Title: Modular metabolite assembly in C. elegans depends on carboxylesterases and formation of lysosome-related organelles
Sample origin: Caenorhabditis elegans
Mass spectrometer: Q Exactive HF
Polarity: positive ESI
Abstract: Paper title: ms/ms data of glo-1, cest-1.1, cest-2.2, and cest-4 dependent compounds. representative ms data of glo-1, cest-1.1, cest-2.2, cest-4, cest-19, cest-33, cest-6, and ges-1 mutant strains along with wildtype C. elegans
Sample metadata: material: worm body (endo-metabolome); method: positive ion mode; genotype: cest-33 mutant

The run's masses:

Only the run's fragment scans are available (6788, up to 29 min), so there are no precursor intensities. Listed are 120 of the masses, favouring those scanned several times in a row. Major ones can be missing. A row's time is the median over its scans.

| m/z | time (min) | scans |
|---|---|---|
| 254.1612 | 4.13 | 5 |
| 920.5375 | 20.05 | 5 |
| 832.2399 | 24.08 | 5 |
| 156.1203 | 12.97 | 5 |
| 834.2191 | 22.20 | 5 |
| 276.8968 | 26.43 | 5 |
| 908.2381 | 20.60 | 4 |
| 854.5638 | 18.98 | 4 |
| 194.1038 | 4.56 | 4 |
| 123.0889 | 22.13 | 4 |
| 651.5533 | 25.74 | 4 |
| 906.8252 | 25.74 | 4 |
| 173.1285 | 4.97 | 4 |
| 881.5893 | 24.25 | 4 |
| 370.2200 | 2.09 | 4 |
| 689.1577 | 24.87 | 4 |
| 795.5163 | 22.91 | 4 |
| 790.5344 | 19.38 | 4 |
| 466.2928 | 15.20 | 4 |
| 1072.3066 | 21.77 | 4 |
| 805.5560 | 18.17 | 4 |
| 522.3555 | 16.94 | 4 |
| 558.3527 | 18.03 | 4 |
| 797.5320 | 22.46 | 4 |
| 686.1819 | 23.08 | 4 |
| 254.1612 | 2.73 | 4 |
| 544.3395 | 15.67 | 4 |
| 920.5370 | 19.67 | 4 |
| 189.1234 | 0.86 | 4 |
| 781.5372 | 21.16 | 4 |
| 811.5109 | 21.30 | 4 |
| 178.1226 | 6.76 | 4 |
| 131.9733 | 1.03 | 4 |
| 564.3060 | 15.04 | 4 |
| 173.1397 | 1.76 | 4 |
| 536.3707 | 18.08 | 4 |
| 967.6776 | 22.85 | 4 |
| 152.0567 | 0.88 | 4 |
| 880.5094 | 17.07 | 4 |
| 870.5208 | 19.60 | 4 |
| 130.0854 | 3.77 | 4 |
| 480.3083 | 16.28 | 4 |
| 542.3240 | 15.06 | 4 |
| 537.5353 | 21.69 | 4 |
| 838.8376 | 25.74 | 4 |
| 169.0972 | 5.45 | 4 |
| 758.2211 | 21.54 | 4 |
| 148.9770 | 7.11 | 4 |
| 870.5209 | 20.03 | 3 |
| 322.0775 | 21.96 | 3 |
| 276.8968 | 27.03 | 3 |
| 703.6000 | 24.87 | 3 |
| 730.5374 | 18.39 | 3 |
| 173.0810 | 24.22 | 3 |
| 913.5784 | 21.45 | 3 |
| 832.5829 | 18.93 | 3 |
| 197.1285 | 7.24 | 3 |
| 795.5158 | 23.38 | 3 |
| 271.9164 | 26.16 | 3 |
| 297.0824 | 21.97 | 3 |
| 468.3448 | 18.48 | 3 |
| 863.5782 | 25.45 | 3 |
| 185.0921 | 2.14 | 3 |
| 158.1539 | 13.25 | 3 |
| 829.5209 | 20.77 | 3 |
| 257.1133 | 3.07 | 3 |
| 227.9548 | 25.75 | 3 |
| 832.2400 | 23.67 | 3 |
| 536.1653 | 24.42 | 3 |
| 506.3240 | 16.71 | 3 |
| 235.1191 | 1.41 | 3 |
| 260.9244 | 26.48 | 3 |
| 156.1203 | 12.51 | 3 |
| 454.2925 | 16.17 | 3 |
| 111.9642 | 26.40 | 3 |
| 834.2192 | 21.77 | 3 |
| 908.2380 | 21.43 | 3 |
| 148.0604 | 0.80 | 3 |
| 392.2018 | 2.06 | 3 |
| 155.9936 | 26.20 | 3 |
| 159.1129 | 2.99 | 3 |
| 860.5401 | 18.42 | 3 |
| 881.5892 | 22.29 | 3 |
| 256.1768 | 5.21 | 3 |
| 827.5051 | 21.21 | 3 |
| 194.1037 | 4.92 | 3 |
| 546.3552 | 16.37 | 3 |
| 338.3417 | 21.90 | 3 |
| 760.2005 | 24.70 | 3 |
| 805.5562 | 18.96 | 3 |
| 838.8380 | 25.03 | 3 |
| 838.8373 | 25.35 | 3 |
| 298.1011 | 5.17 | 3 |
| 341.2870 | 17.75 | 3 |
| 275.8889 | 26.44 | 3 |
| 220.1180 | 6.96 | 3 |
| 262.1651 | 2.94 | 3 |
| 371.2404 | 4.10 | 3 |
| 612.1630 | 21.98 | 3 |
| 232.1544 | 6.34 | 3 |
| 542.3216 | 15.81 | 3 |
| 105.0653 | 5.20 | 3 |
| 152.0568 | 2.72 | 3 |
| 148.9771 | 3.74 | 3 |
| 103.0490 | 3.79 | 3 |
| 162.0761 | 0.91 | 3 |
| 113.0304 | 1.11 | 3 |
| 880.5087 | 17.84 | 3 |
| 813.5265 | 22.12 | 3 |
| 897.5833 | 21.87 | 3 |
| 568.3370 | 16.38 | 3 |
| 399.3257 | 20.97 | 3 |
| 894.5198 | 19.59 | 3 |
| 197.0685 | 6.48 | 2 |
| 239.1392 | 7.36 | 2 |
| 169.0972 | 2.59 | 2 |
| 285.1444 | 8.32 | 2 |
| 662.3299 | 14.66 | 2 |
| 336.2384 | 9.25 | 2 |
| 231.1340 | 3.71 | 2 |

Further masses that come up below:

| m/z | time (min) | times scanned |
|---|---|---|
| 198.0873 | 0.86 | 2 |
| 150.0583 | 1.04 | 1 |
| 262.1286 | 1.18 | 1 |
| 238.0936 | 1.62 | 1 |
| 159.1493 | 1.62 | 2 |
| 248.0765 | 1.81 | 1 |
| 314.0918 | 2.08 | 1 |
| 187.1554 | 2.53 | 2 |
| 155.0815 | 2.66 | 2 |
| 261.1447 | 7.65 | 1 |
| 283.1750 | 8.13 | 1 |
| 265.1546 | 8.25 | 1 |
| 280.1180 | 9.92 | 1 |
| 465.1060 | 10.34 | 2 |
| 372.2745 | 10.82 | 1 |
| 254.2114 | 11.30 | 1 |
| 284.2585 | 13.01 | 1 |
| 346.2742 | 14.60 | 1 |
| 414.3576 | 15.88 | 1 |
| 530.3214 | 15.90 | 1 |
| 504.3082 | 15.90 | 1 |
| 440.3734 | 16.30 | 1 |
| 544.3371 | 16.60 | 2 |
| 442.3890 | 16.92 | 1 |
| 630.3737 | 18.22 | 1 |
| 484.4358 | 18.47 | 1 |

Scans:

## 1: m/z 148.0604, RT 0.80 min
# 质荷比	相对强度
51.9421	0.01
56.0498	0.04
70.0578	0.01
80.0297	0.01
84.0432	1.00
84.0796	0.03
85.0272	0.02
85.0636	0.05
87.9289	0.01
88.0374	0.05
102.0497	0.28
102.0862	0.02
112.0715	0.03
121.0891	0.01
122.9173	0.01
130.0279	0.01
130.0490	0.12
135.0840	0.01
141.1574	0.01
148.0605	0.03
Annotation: Likely glutamic acid, NC(CCC(=O)O)C(=O)O (C5H9NO4, [M+H]+). (p = 0.73).
Peak assignments:
- m/z 148.0605 precursor
- m/z 130.0490 C5H8NO3+ (loss of H2O)
- m/z 84.0432 C4H6NO+ (loss of CH2O2 + H2O)
- m/z 56.0498 C3H6N+ (loss of C2H4O4)
Ranked candidates for C5H9NO4 [M+H]+:
- glutamic acid, NC(CCC(=O)O)C(=O)O, p=0.73
- other, p=0.27

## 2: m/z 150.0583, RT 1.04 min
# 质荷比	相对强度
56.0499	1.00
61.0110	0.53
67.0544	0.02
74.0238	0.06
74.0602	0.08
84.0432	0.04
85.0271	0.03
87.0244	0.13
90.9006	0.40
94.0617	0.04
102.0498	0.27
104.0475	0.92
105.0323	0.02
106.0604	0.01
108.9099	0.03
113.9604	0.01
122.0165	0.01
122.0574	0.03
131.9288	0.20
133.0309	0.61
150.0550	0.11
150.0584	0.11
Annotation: C5H11NO2S, seen as [M+H]+; assigned to Methionine, CSCCC(N)C(=O)O. (p = 0.91).
Peak assignments:
- m/z 150.0584 precursor
- m/z 133.0309 C5H9O2S+ (loss of NH3)
- m/z 74.0602 C3H8NO+ (loss of C2H4OS)
- m/z 74.0238 C2H4NO2+ (loss of C3H8S)
- m/z 61.0110 C2H5S+ (loss of C3H7NO2)
- m/z 56.0499 C3H6N+ (loss of C2H6O2S)
Ranked candidates for C5H11NO2S [M+H]+:
- Methionine, CSCCC(N)C(=O)O, p=0.91
- other, p=0.09

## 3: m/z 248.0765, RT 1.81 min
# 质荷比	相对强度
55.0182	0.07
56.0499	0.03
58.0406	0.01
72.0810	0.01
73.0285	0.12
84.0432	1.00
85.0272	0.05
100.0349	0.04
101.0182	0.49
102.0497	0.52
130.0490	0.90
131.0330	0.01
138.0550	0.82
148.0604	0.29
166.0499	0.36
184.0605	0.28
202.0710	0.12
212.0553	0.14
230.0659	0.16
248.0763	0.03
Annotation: [M+H]+ of C9H13NO7; best candidate, uncertain: N(2)-Succinylglutamate, O=C(O)CCC(=O)NC(CCC(=O)O)C(=O)O. This ion alone may not settle the call. (p = 0.51).
Peak assignments:
- m/z 248.0763 precursor
- m/z 138.0550 C7H8NO2+
- m/z 130.0490 C5H8NO3+
- m/z 85.0272 C4H5O2+
- m/z 84.0432 C4H6NO+
- m/z 73.0285 C3H5O2+
- m/z 55.0182 C3H3O+

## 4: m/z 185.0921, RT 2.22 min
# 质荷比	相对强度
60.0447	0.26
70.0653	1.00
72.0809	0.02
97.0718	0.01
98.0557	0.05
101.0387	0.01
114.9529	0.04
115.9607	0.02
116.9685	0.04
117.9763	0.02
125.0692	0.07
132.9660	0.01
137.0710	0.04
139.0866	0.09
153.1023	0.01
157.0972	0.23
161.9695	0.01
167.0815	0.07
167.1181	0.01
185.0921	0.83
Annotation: Tentatively O=C1NC(CO)C(=O)N2CCCC12 or a related isomer (C8H12N2O3, [M+H]+). (p = 0.62).
Peak assignments:
- m/z 185.0921 precursor
- m/z 139.0866 C7H11N2O+ (loss of CH2O2)
- m/z 137.0710 C7H9N2O+ (loss of CH4O2)
- m/z 125.0692 C6H9N2O+ (loss of C2H4O2)
- m/z 70.0653 C4H8N+
- m/z 60.0447 C2H6NO+

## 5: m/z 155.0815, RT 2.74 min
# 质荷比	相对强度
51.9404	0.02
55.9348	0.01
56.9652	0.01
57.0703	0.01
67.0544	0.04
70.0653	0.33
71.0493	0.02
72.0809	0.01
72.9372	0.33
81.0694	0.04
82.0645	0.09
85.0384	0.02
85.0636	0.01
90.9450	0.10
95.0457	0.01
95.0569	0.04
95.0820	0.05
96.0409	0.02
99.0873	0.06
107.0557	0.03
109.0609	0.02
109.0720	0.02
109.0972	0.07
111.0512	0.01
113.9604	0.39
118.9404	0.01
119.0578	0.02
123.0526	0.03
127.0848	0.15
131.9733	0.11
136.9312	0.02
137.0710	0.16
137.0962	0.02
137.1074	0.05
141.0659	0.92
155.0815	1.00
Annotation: [M+H]+ of C7H10N2O2; probably Cyclo-prolylglycine, O=C1NCC(=O)N2CCCC12 or a near isomer. This scan alone may not settle the call. (p = 0.84).
Peak assignments:
- m/z 155.0815 precursor
- m/z 141.0659 C6H9N2O2+ (loss of CH2)
- m/z 137.0710 C7H9N2O+ (loss of H2O)
- m/z 127.0848 C6H11N2O+ (loss of CO)
- m/z 82.0645 C5H8N+ (loss of C2H3NO2)
- m/z 81.0694 C6H9+ (loss of CH2N2O2)
- m/z 70.0653 C4H8N+ (loss of C3H3NO2)
- m/z 67.0544 C5H7+ (loss of C2H4N2O2)

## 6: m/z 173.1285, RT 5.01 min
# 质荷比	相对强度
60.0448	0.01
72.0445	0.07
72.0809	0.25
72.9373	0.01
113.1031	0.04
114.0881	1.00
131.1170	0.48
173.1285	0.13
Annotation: C8H16N2O2, seen as [M+H]+. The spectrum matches N-(4-acetamidobutyl)acetamide, CC(=O)NCCCCNC(C)=O (MSI level 2).
Peak assignments:
- m/z 173.1285 precursor
- m/z 131.1170 C6H15N2O+ (loss of C2H2O)
- m/z 72.0809 C4H10N+
- m/z 72.0445 C3H6NO+

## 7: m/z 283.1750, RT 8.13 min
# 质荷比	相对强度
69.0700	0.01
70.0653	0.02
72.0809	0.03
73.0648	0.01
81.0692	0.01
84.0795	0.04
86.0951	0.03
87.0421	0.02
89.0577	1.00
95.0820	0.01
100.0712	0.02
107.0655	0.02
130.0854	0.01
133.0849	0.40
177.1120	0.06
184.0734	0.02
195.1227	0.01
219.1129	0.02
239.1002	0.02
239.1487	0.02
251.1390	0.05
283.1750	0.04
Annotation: Level 2: Hexaethylene glycol | C12H26O7 | [M+H]+ | OCCOCCOCCOCCOCCOCCO.
Peak assignments:
- m/z 283.1750 precursor
- m/z 133.0849 C6H13O3+ from *CCOCCOCCO

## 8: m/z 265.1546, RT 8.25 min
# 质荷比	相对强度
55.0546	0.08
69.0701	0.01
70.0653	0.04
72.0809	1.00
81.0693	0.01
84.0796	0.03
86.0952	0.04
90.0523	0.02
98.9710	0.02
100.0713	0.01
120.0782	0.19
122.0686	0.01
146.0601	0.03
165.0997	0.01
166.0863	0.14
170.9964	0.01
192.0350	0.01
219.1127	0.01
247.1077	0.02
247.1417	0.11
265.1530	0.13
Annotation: [M+H]+ of C14H20N2O3; probably Valylphenylalanine, CC(C)C(N)C(=O)NC(Cc1ccccc1)C(=O)O or a near isomer. (p = 0.85).
Peak assignments:
- m/z 265.1530 precursor
- m/z 247.1417 C14H19N2O2+ (loss of H2O)
- m/z 72.0809 C4H10N+
- m/z 55.0546 C4H7+
Ranked candidates for C14H20N2O3 [M+H]+:
- Valylphenylalanine, CC(C)C(N)C(=O)NC(Cc1ccccc1)C(=O)O, p=0.38
- other, p=0.62

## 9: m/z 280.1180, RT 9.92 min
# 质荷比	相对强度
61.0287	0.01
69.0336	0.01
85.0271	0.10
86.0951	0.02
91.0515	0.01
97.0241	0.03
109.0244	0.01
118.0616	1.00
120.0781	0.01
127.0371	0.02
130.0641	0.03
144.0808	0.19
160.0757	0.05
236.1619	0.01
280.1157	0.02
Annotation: [M+H]+ of C14H17NO5; best candidate, uncertain: iglu#1, OCC1OC(n2ccc3ccccc32)C(O)C(O)C1O. (p = 0.53).
Peak assignments:
- m/z 280.1157 precursor
- m/z 144.0808 C10H10N+
- m/z 85.0271 C4H5O2+
Ranked candidates for C14H17NO5 [M+H]+:
- iglu#1, OCC1OC(n2ccc3ccccc32)C(O)C(O)C1O, p=0.53
- other, p=0.47

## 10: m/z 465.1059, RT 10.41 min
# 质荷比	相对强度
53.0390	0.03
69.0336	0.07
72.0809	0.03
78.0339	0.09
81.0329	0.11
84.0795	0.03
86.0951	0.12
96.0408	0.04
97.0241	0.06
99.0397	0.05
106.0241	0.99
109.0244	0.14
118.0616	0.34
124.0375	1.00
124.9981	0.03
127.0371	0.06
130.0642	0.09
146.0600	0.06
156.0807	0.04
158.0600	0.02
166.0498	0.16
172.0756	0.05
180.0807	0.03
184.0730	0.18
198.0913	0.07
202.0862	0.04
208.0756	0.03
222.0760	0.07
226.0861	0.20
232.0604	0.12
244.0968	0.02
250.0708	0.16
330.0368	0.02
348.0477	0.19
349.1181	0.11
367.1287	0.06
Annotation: Tentatively O=C(OCC1OC(n2ccc3ccccc32)C(O)C(OP(=O)(O)O)C1O)c1cccnc1 or a related isomer (C20H21N2O9P, [M+H]+). (p = 0.52).
Peak assignments:
- m/z 349.1181 C18H22O5P+
- m/z 348.0477 C19H10NO6+
- m/z 146.0600 C9H8NO+
- m/z 130.0642 C9H8N+
- m/z 124.0375 C6H6NO2+
- m/z 86.0951 C5H12N+
- m/z 81.0329 C5H5O+
- m/z 78.0339 C5H4N+
- m/z 69.0336 C4H5O+
Ranked candidates for C20H21N2O9P [M+H]+:
- O=C(OCC1OC(n2ccc3ccccc32)C(O)C(OP(=O)(O)O)C1O)c1cccnc1, p=0.40
- other, p=0.60

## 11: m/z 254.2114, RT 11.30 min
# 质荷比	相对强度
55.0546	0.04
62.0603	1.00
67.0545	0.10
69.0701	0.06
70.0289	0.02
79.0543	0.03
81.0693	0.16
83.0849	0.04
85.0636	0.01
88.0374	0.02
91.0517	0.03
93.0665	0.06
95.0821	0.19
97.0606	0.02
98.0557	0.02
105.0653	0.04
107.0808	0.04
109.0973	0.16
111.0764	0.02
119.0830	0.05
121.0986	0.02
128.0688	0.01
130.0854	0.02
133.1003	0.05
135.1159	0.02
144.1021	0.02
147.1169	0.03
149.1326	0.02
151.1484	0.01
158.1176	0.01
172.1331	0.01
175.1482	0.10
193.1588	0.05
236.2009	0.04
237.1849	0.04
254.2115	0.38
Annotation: N-acylethanolamine; NAE 13:2; C15H27NO2; [M+H]+.
Peak assignments:
- m/z 254.2115 precursor
- m/z 133.1003 C10H13+
- m/z 81.0693 C6H9+
- m/z 69.0701 C5H9+
- m/z 67.0545 C5H7+
- m/z 62.0603 C2H8NO+
- m/z 55.0546 C4H7+

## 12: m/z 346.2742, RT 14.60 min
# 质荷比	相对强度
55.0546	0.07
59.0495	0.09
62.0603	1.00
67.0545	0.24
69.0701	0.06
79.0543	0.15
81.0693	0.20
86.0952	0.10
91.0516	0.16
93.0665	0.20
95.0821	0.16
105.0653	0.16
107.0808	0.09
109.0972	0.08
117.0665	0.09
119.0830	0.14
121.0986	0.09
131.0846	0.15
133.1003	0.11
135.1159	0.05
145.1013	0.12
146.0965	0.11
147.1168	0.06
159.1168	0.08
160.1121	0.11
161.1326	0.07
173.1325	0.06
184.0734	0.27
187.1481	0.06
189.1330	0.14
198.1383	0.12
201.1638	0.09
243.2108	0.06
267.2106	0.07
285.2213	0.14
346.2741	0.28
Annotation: N-acylethanolamine; NAE 20:5; C22H35NO2; [M+H]+.
Peak assignments:
- m/z 346.2741 precursor
- m/z 198.1383 C15H18+•
- m/z 135.1159 C10H15+
- m/z 133.1003 C10H13+
- m/z 131.0846 C10H11+
- m/z 81.0693 C6H9+
- m/z 79.0543 C6H7+
- m/z 69.0701 C5H9+
- m/z 67.0545 C5H7+
- m/z 62.0603 C2H8NO+
- m/z 59.0495 C3H7O+
- m/z 55.0546 C4H7+

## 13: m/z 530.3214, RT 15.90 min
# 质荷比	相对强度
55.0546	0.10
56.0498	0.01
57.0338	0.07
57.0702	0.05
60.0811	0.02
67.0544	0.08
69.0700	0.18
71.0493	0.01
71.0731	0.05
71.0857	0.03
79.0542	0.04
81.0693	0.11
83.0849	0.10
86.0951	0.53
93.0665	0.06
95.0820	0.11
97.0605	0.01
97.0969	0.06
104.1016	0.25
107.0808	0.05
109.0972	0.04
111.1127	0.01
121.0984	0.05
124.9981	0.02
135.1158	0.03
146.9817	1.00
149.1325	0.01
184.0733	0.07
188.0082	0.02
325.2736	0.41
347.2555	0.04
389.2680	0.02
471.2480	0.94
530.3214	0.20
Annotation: Likely the lipid LPC 17:1 (C25H50NO7P, [M+Na]+). (p = 0.89).
Peak assignments:
- m/z 530.3214 precursor
- m/z 325.2736 C23H35N+•
- m/z 146.9817 C2H5NaO4P+
- m/z 86.0951 C5H12N+
- m/z 83.0849 C6H11+
- m/z 81.0693 C6H9+
- m/z 69.0700 C5H9+
- m/z 67.0544 C5H7+
- m/z 57.0702 C4H9+
- m/z 57.0338 C3H5O+
- m/z 55.0546 C4H7+

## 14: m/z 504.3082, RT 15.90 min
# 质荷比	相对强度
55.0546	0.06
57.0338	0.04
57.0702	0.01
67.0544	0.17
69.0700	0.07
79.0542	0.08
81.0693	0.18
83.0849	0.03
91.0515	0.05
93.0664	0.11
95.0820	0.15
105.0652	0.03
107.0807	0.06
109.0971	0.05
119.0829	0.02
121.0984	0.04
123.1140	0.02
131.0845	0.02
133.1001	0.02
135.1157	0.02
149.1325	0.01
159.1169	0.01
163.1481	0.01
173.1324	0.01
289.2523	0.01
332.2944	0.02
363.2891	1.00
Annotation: LPE 20:3, C25H46NO7P, [M+H]+; lysophosphatidylethanolamine by its class-specific fragments.
Peak assignments:
- m/z 81.0693 C6H9+
- m/z 79.0542 C6H7+
- m/z 69.0700 C5H9+
- m/z 67.0544 C5H7+
- m/z 55.0546 C4H7+

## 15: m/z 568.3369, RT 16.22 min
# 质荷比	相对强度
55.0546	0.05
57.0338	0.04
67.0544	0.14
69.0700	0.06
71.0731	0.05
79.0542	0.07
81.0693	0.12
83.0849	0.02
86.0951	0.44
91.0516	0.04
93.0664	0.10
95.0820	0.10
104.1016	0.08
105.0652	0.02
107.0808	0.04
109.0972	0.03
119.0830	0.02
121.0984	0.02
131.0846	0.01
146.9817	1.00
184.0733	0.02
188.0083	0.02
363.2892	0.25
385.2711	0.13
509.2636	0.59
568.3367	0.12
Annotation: Lipid LPC 20:3 (C28H52NO7P, [M+Na]+); chains and positions are not fixed. (p = 0.91).
Peak assignments:
- m/z 568.3367 precursor
- m/z 385.2711 C25H37O3+
- m/z 363.2892 C26H37N+•
- m/z 146.9817 C2H5NaO4P+
- m/z 86.0951 C5H12N+
- m/z 81.0693 C6H9+
- m/z 79.0542 C6H7+
- m/z 69.0700 C5H9+
- m/z 67.0544 C5H7+
- m/z 57.0338 C3H5O+
- m/z 55.0546 C4H7+

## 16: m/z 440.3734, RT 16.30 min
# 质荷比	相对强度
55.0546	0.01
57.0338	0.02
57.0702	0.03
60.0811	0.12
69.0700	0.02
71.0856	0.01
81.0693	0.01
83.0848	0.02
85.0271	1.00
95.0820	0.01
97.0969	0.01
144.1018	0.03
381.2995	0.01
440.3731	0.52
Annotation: acylcarnitine; CAR 19:1; C26H49NO4; [M+H]+.
Peak assignments:
- m/z 440.3731 precursor
- m/z 85.0271 C4H5O2+
- m/z 60.0811 C3H10N+

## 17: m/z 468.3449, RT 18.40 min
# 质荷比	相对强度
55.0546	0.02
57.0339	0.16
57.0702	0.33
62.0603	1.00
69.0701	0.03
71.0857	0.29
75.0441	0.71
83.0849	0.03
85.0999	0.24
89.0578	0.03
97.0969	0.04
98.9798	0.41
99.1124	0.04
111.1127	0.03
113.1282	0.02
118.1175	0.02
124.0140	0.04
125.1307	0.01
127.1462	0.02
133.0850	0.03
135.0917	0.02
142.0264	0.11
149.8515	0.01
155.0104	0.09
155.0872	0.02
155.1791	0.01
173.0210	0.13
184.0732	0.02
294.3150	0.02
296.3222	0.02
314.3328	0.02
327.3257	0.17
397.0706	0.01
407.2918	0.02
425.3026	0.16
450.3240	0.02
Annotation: Likely the lipid LPE O-18:0 (C23H50NO6P, [M+H]+). (p = 0.70).
Peak assignments:
- m/z 124.0140 C2H7NO3P+
- m/z 85.0999 C6H13+
- m/z 75.0441 C3H7O2+
- m/z 71.0857 C5H11+
- m/z 62.0603 C2H8NO+
- m/z 57.0702 C4H9+
- m/z 57.0339 C3H5O+

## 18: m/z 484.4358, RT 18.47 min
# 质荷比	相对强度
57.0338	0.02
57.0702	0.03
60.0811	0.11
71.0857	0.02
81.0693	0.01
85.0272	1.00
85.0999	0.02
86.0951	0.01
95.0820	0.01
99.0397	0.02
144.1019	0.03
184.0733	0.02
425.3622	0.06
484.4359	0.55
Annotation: acylcarnitine; CAR 22:0; C29H57NO4; [M+H]+.
Peak assignments:
- m/z 484.4359 precursor
- m/z 85.0272 C4H5O2+
- m/z 60.0811 C3H10N+

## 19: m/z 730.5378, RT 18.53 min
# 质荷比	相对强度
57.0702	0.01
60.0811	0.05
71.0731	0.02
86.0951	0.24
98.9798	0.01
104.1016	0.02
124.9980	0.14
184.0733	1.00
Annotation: Fragments are those of a phosphatidylcholine. Mass fits PC 32:2, C40H76NO8P, as [M+H]+. Sum composition; the individual chains are not resolved.
Peak assignments:
- m/z 124.9980 C2H6O4P+
- m/z 86.0951 C5H12N+
- m/z 60.0811 C3H10N+

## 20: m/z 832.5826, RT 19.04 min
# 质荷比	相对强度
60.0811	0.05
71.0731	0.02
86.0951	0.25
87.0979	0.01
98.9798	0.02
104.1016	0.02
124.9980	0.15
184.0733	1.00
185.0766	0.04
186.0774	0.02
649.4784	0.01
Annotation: phosphatidylcholine; PC 40:7; C48H82NO8P; [M+H]+. Only the total of carbons and double bonds is known.
Peak assignments:
- m/z 124.9980 C2H6O4P+
- m/z 86.0951 C5H12N+
- m/z 60.0811 C3H10N+

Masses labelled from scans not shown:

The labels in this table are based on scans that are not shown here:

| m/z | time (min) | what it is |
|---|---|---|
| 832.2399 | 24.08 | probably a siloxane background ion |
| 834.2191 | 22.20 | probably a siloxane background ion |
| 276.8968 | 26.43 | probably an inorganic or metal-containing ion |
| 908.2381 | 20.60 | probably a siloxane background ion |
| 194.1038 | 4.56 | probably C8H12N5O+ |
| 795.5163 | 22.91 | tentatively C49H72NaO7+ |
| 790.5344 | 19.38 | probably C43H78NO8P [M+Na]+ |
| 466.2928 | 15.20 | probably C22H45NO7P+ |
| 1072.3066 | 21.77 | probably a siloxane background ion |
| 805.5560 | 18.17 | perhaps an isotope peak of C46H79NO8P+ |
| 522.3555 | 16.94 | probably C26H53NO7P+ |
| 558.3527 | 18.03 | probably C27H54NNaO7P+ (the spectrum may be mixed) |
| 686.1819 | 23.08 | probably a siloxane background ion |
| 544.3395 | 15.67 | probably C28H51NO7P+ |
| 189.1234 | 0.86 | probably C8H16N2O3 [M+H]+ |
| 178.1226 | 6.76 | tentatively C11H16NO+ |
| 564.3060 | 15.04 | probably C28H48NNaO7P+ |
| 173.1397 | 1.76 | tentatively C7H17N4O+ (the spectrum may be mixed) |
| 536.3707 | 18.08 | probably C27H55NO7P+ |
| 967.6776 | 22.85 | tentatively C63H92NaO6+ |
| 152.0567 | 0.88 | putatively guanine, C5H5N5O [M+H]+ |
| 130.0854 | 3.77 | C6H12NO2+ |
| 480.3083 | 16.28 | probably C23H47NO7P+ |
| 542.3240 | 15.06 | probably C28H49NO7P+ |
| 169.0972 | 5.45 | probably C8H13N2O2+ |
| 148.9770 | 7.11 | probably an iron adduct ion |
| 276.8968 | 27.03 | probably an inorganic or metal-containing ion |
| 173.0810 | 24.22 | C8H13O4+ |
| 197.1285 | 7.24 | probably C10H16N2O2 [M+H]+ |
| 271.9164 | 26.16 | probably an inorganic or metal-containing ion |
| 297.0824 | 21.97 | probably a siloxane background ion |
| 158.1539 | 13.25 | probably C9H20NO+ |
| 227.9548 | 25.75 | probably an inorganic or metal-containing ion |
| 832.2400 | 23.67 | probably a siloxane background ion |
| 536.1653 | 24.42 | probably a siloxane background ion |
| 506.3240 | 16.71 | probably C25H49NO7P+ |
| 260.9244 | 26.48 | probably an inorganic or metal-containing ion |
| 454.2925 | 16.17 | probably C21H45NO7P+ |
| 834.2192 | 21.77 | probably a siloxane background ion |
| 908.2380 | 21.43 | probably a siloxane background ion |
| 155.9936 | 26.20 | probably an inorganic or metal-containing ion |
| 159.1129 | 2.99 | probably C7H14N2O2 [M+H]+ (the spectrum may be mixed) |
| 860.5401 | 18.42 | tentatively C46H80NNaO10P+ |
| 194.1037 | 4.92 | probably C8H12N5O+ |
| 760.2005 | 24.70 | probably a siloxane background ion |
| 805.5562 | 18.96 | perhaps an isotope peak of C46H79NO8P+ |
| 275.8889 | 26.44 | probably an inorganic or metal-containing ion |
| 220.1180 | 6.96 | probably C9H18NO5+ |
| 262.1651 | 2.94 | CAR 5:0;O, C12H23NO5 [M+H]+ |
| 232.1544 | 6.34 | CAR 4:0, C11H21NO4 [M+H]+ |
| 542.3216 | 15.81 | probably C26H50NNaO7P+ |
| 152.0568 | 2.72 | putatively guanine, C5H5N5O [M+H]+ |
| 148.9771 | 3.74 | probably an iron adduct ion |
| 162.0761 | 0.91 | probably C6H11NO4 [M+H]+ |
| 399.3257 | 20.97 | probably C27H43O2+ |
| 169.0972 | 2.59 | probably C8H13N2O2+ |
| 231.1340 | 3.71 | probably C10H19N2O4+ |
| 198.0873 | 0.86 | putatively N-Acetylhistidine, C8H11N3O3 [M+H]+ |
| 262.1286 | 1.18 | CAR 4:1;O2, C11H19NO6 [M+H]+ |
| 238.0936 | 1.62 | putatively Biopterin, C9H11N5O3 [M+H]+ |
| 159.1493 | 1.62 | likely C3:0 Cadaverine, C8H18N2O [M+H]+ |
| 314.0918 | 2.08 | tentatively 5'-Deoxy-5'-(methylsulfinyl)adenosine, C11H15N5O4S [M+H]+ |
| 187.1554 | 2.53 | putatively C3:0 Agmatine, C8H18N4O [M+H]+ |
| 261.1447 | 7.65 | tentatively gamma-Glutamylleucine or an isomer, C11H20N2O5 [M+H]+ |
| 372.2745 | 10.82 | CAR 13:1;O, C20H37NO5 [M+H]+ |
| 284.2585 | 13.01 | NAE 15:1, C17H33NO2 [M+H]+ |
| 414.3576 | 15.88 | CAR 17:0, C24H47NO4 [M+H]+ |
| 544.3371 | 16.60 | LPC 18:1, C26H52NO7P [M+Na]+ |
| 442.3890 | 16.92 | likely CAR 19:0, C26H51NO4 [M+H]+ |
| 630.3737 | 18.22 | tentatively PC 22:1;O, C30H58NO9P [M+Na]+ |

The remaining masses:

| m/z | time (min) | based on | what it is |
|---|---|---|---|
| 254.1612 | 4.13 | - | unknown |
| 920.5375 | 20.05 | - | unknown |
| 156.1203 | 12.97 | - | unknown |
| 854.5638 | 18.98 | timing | probably [M+Na]+ of the molecule that gives 832.5829 (PC 40:7) |
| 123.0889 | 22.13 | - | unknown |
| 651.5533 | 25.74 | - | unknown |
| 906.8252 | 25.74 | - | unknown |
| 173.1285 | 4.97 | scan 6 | putatively N-(4-acetamidobutyl)acetamide, C8H16N2O2 [M+H]+ |
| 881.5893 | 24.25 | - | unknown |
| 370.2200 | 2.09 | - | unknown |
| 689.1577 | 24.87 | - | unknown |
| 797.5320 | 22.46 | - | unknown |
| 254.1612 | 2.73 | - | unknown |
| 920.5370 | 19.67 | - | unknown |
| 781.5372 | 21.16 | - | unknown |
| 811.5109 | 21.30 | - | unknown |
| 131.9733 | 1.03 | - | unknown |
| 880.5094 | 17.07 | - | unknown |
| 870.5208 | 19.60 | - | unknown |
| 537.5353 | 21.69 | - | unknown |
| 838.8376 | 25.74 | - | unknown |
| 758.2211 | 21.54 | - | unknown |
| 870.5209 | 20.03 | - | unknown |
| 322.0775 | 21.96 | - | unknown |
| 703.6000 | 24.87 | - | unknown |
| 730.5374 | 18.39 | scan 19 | PC 32:2, C40H76NO8P [M+H]+ |
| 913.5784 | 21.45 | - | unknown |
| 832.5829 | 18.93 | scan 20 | PC 40:7, C48H82NO8P [M+H]+ |
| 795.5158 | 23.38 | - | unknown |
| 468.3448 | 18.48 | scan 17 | likely LPE O-18:0, C23H50NO6P [M+H]+ |
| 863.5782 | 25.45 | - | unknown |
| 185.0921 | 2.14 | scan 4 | tentatively O=C1NC(CO)C(=O)N2CCCC12 or an isomer, C8H12N2O3 [M+H]+ |
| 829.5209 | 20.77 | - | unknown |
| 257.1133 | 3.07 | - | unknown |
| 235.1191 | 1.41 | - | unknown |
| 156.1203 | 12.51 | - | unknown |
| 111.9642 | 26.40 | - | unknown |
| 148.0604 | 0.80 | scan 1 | likely glutamic acid, C5H9NO4 [M+H]+ |
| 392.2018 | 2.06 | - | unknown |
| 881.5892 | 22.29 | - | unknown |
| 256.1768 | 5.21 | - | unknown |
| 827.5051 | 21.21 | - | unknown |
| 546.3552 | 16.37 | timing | probably [M+H]+ of the molecule that gives 568.3370 (LPC 20:3) |
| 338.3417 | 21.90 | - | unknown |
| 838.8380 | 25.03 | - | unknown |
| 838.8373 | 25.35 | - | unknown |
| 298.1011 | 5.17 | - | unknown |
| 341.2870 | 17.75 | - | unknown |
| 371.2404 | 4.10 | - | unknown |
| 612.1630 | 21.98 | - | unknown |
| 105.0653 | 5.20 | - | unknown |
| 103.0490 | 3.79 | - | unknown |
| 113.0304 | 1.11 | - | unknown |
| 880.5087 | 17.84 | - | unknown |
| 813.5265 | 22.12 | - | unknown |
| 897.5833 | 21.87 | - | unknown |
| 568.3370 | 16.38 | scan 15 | LPC 20:3, C28H52NO7P [M+Na]+ |
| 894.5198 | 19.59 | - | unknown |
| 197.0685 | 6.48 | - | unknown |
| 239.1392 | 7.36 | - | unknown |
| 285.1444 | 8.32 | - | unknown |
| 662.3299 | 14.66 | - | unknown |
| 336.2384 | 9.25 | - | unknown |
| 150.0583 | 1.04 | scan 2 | Methionine, C5H11NO2S [M+H]+ |
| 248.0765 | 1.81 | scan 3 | tentatively N(2)-Succinylglutamate, C9H13NO7 [M+H]+ |
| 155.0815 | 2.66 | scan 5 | likely Cyclo-prolylglycine or an isomer, C7H10N2O2 [M+H]+ |
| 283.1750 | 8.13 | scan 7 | putatively Hexaethylene glycol, C12H26O7 [M+H]+, usually a lab contaminant |
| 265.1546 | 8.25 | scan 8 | likely Valylphenylalanine or an isomer, C14H20N2O3 [M+H]+ |
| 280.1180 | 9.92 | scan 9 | tentatively iglu#1, C14H17NO5 [M+H]+ |
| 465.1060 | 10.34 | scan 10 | tentatively O=C(OCC1OC(n2ccc3ccccc32)C(O)C(OP(=O)(O)O)C1O)c1cccnc1 or an isomer, C20H21N2O9P [M+H]+ |
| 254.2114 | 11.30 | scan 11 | NAE 13:2, C15H27NO2 [M+H]+ |
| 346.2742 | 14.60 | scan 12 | NAE 20:5, C22H35NO2 [M+H]+ |
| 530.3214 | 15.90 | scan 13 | likely LPC 17:1, C25H50NO7P [M+Na]+ |
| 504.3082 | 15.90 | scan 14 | LPE 20:3, C25H46NO7P [M+H]+ |
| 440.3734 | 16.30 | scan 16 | CAR 19:1, C26H49NO4 [M+H]+ |
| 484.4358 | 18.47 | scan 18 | CAR 22:0, C29H57NO4 [M+H]+ |

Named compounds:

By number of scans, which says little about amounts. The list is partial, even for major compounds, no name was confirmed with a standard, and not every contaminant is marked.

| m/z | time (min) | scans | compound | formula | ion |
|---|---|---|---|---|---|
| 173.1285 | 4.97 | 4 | putatively N-(4-acetamidobutyl)acetamide | C8H16N2O2 | [M+H]+ |
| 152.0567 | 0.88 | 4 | putatively guanine | C5H5N5O | [M+H]+ |
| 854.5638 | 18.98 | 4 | PC 40:7 | C48H82NO8P | probably [M+Na]+ |
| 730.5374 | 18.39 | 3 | PC 32:2 | C40H76NO8P | [M+H]+ |
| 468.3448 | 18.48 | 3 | likely LPE O-18:0 | C23H50NO6P | [M+H]+ |
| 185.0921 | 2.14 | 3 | tentatively O=C1NC(CO)C(=O)N2CCCC12 or an isomer | C8H12N2O3 | [M+H]+ |
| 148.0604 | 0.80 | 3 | likely glutamic acid | C5H9NO4 | [M+H]+ |
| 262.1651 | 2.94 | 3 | CAR 5:0;O | C12H23NO5 | [M+H]+ |
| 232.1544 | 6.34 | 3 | CAR 4:0 | C11H21NO4 | [M+H]+ |
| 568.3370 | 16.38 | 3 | LPC 20:3 | C28H52NO7P | [M+Na]+ |
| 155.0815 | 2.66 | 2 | likely Cyclo-prolylglycine or an isomer | C7H10N2O2 | [M+H]+ |
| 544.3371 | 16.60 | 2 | LPC 18:1 | C26H52NO7P | [M+Na]+ |
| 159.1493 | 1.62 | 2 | likely C3:0 Cadaverine | C8H18N2O | [M+H]+ |
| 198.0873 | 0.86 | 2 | putatively N-Acetylhistidine | C8H11N3O3 | [M+H]+ |
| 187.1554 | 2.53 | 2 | putatively C3:0 Agmatine | C8H18N4O | [M+H]+ |
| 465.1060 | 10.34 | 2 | tentatively O=C(OCC1OC(n2ccc3ccccc32)C(O)C(OP(=O)(O)O)C1O)c1cccnc1 or an isomer | C20H21N2O9P | [M+H]+ |
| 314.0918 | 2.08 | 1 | tentatively 5'-Deoxy-5'-(methylsulfinyl)adenosine | C11H15N5O4S | [M+H]+ |
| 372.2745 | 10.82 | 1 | CAR 13:1;O | C20H37NO5 | [M+H]+ |
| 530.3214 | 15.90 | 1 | likely LPC 17:1 | C25H50NO7P | [M+Na]+ |
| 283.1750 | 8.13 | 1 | putatively Hexaethylene glycol, usually a lab contaminant | C12H26O7 | [M+H]+ |
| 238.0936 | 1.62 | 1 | putatively Biopterin | C9H11N5O3 | [M+H]+ |
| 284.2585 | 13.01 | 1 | NAE 15:1 | C17H33NO2 | [M+H]+ |
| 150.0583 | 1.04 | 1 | Methionine | C5H11NO2S | [M+H]+ |
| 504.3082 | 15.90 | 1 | LPE 20:3 | C25H46NO7P | [M+H]+ |
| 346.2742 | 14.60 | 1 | NAE 20:5 | C22H35NO2 | [M+H]+ |
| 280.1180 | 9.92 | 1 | tentatively iglu#1 | C14H17NO5 | [M+H]+ |
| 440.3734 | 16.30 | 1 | CAR 19:1 | C26H49NO4 | [M+H]+ |
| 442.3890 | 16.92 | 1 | likely CAR 19:0 | C26H51NO4 | [M+H]+ |
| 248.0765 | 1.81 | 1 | tentatively N(2)-Succinylglutamate | C9H13NO7 | [M+H]+ |
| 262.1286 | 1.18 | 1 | CAR 4:1;O2 | C11H19NO6 | [M+H]+ |
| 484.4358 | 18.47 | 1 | CAR 22:0 | C29H57NO4 | [M+H]+ |
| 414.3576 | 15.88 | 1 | CAR 17:0 | C24H47NO4 | [M+H]+ |
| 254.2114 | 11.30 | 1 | NAE 13:2 | C15H27NO2 | [M+H]+ |
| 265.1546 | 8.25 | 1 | likely Valylphenylalanine or an isomer | C14H20N2O3 | [M+H]+ |
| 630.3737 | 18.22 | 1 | tentatively PC 22:1;O | C30H58NO9P | [M+Na]+ |
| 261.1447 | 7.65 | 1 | tentatively gamma-Glutamylleucine or an isomer | C11H20N2O5 | [M+H]+ |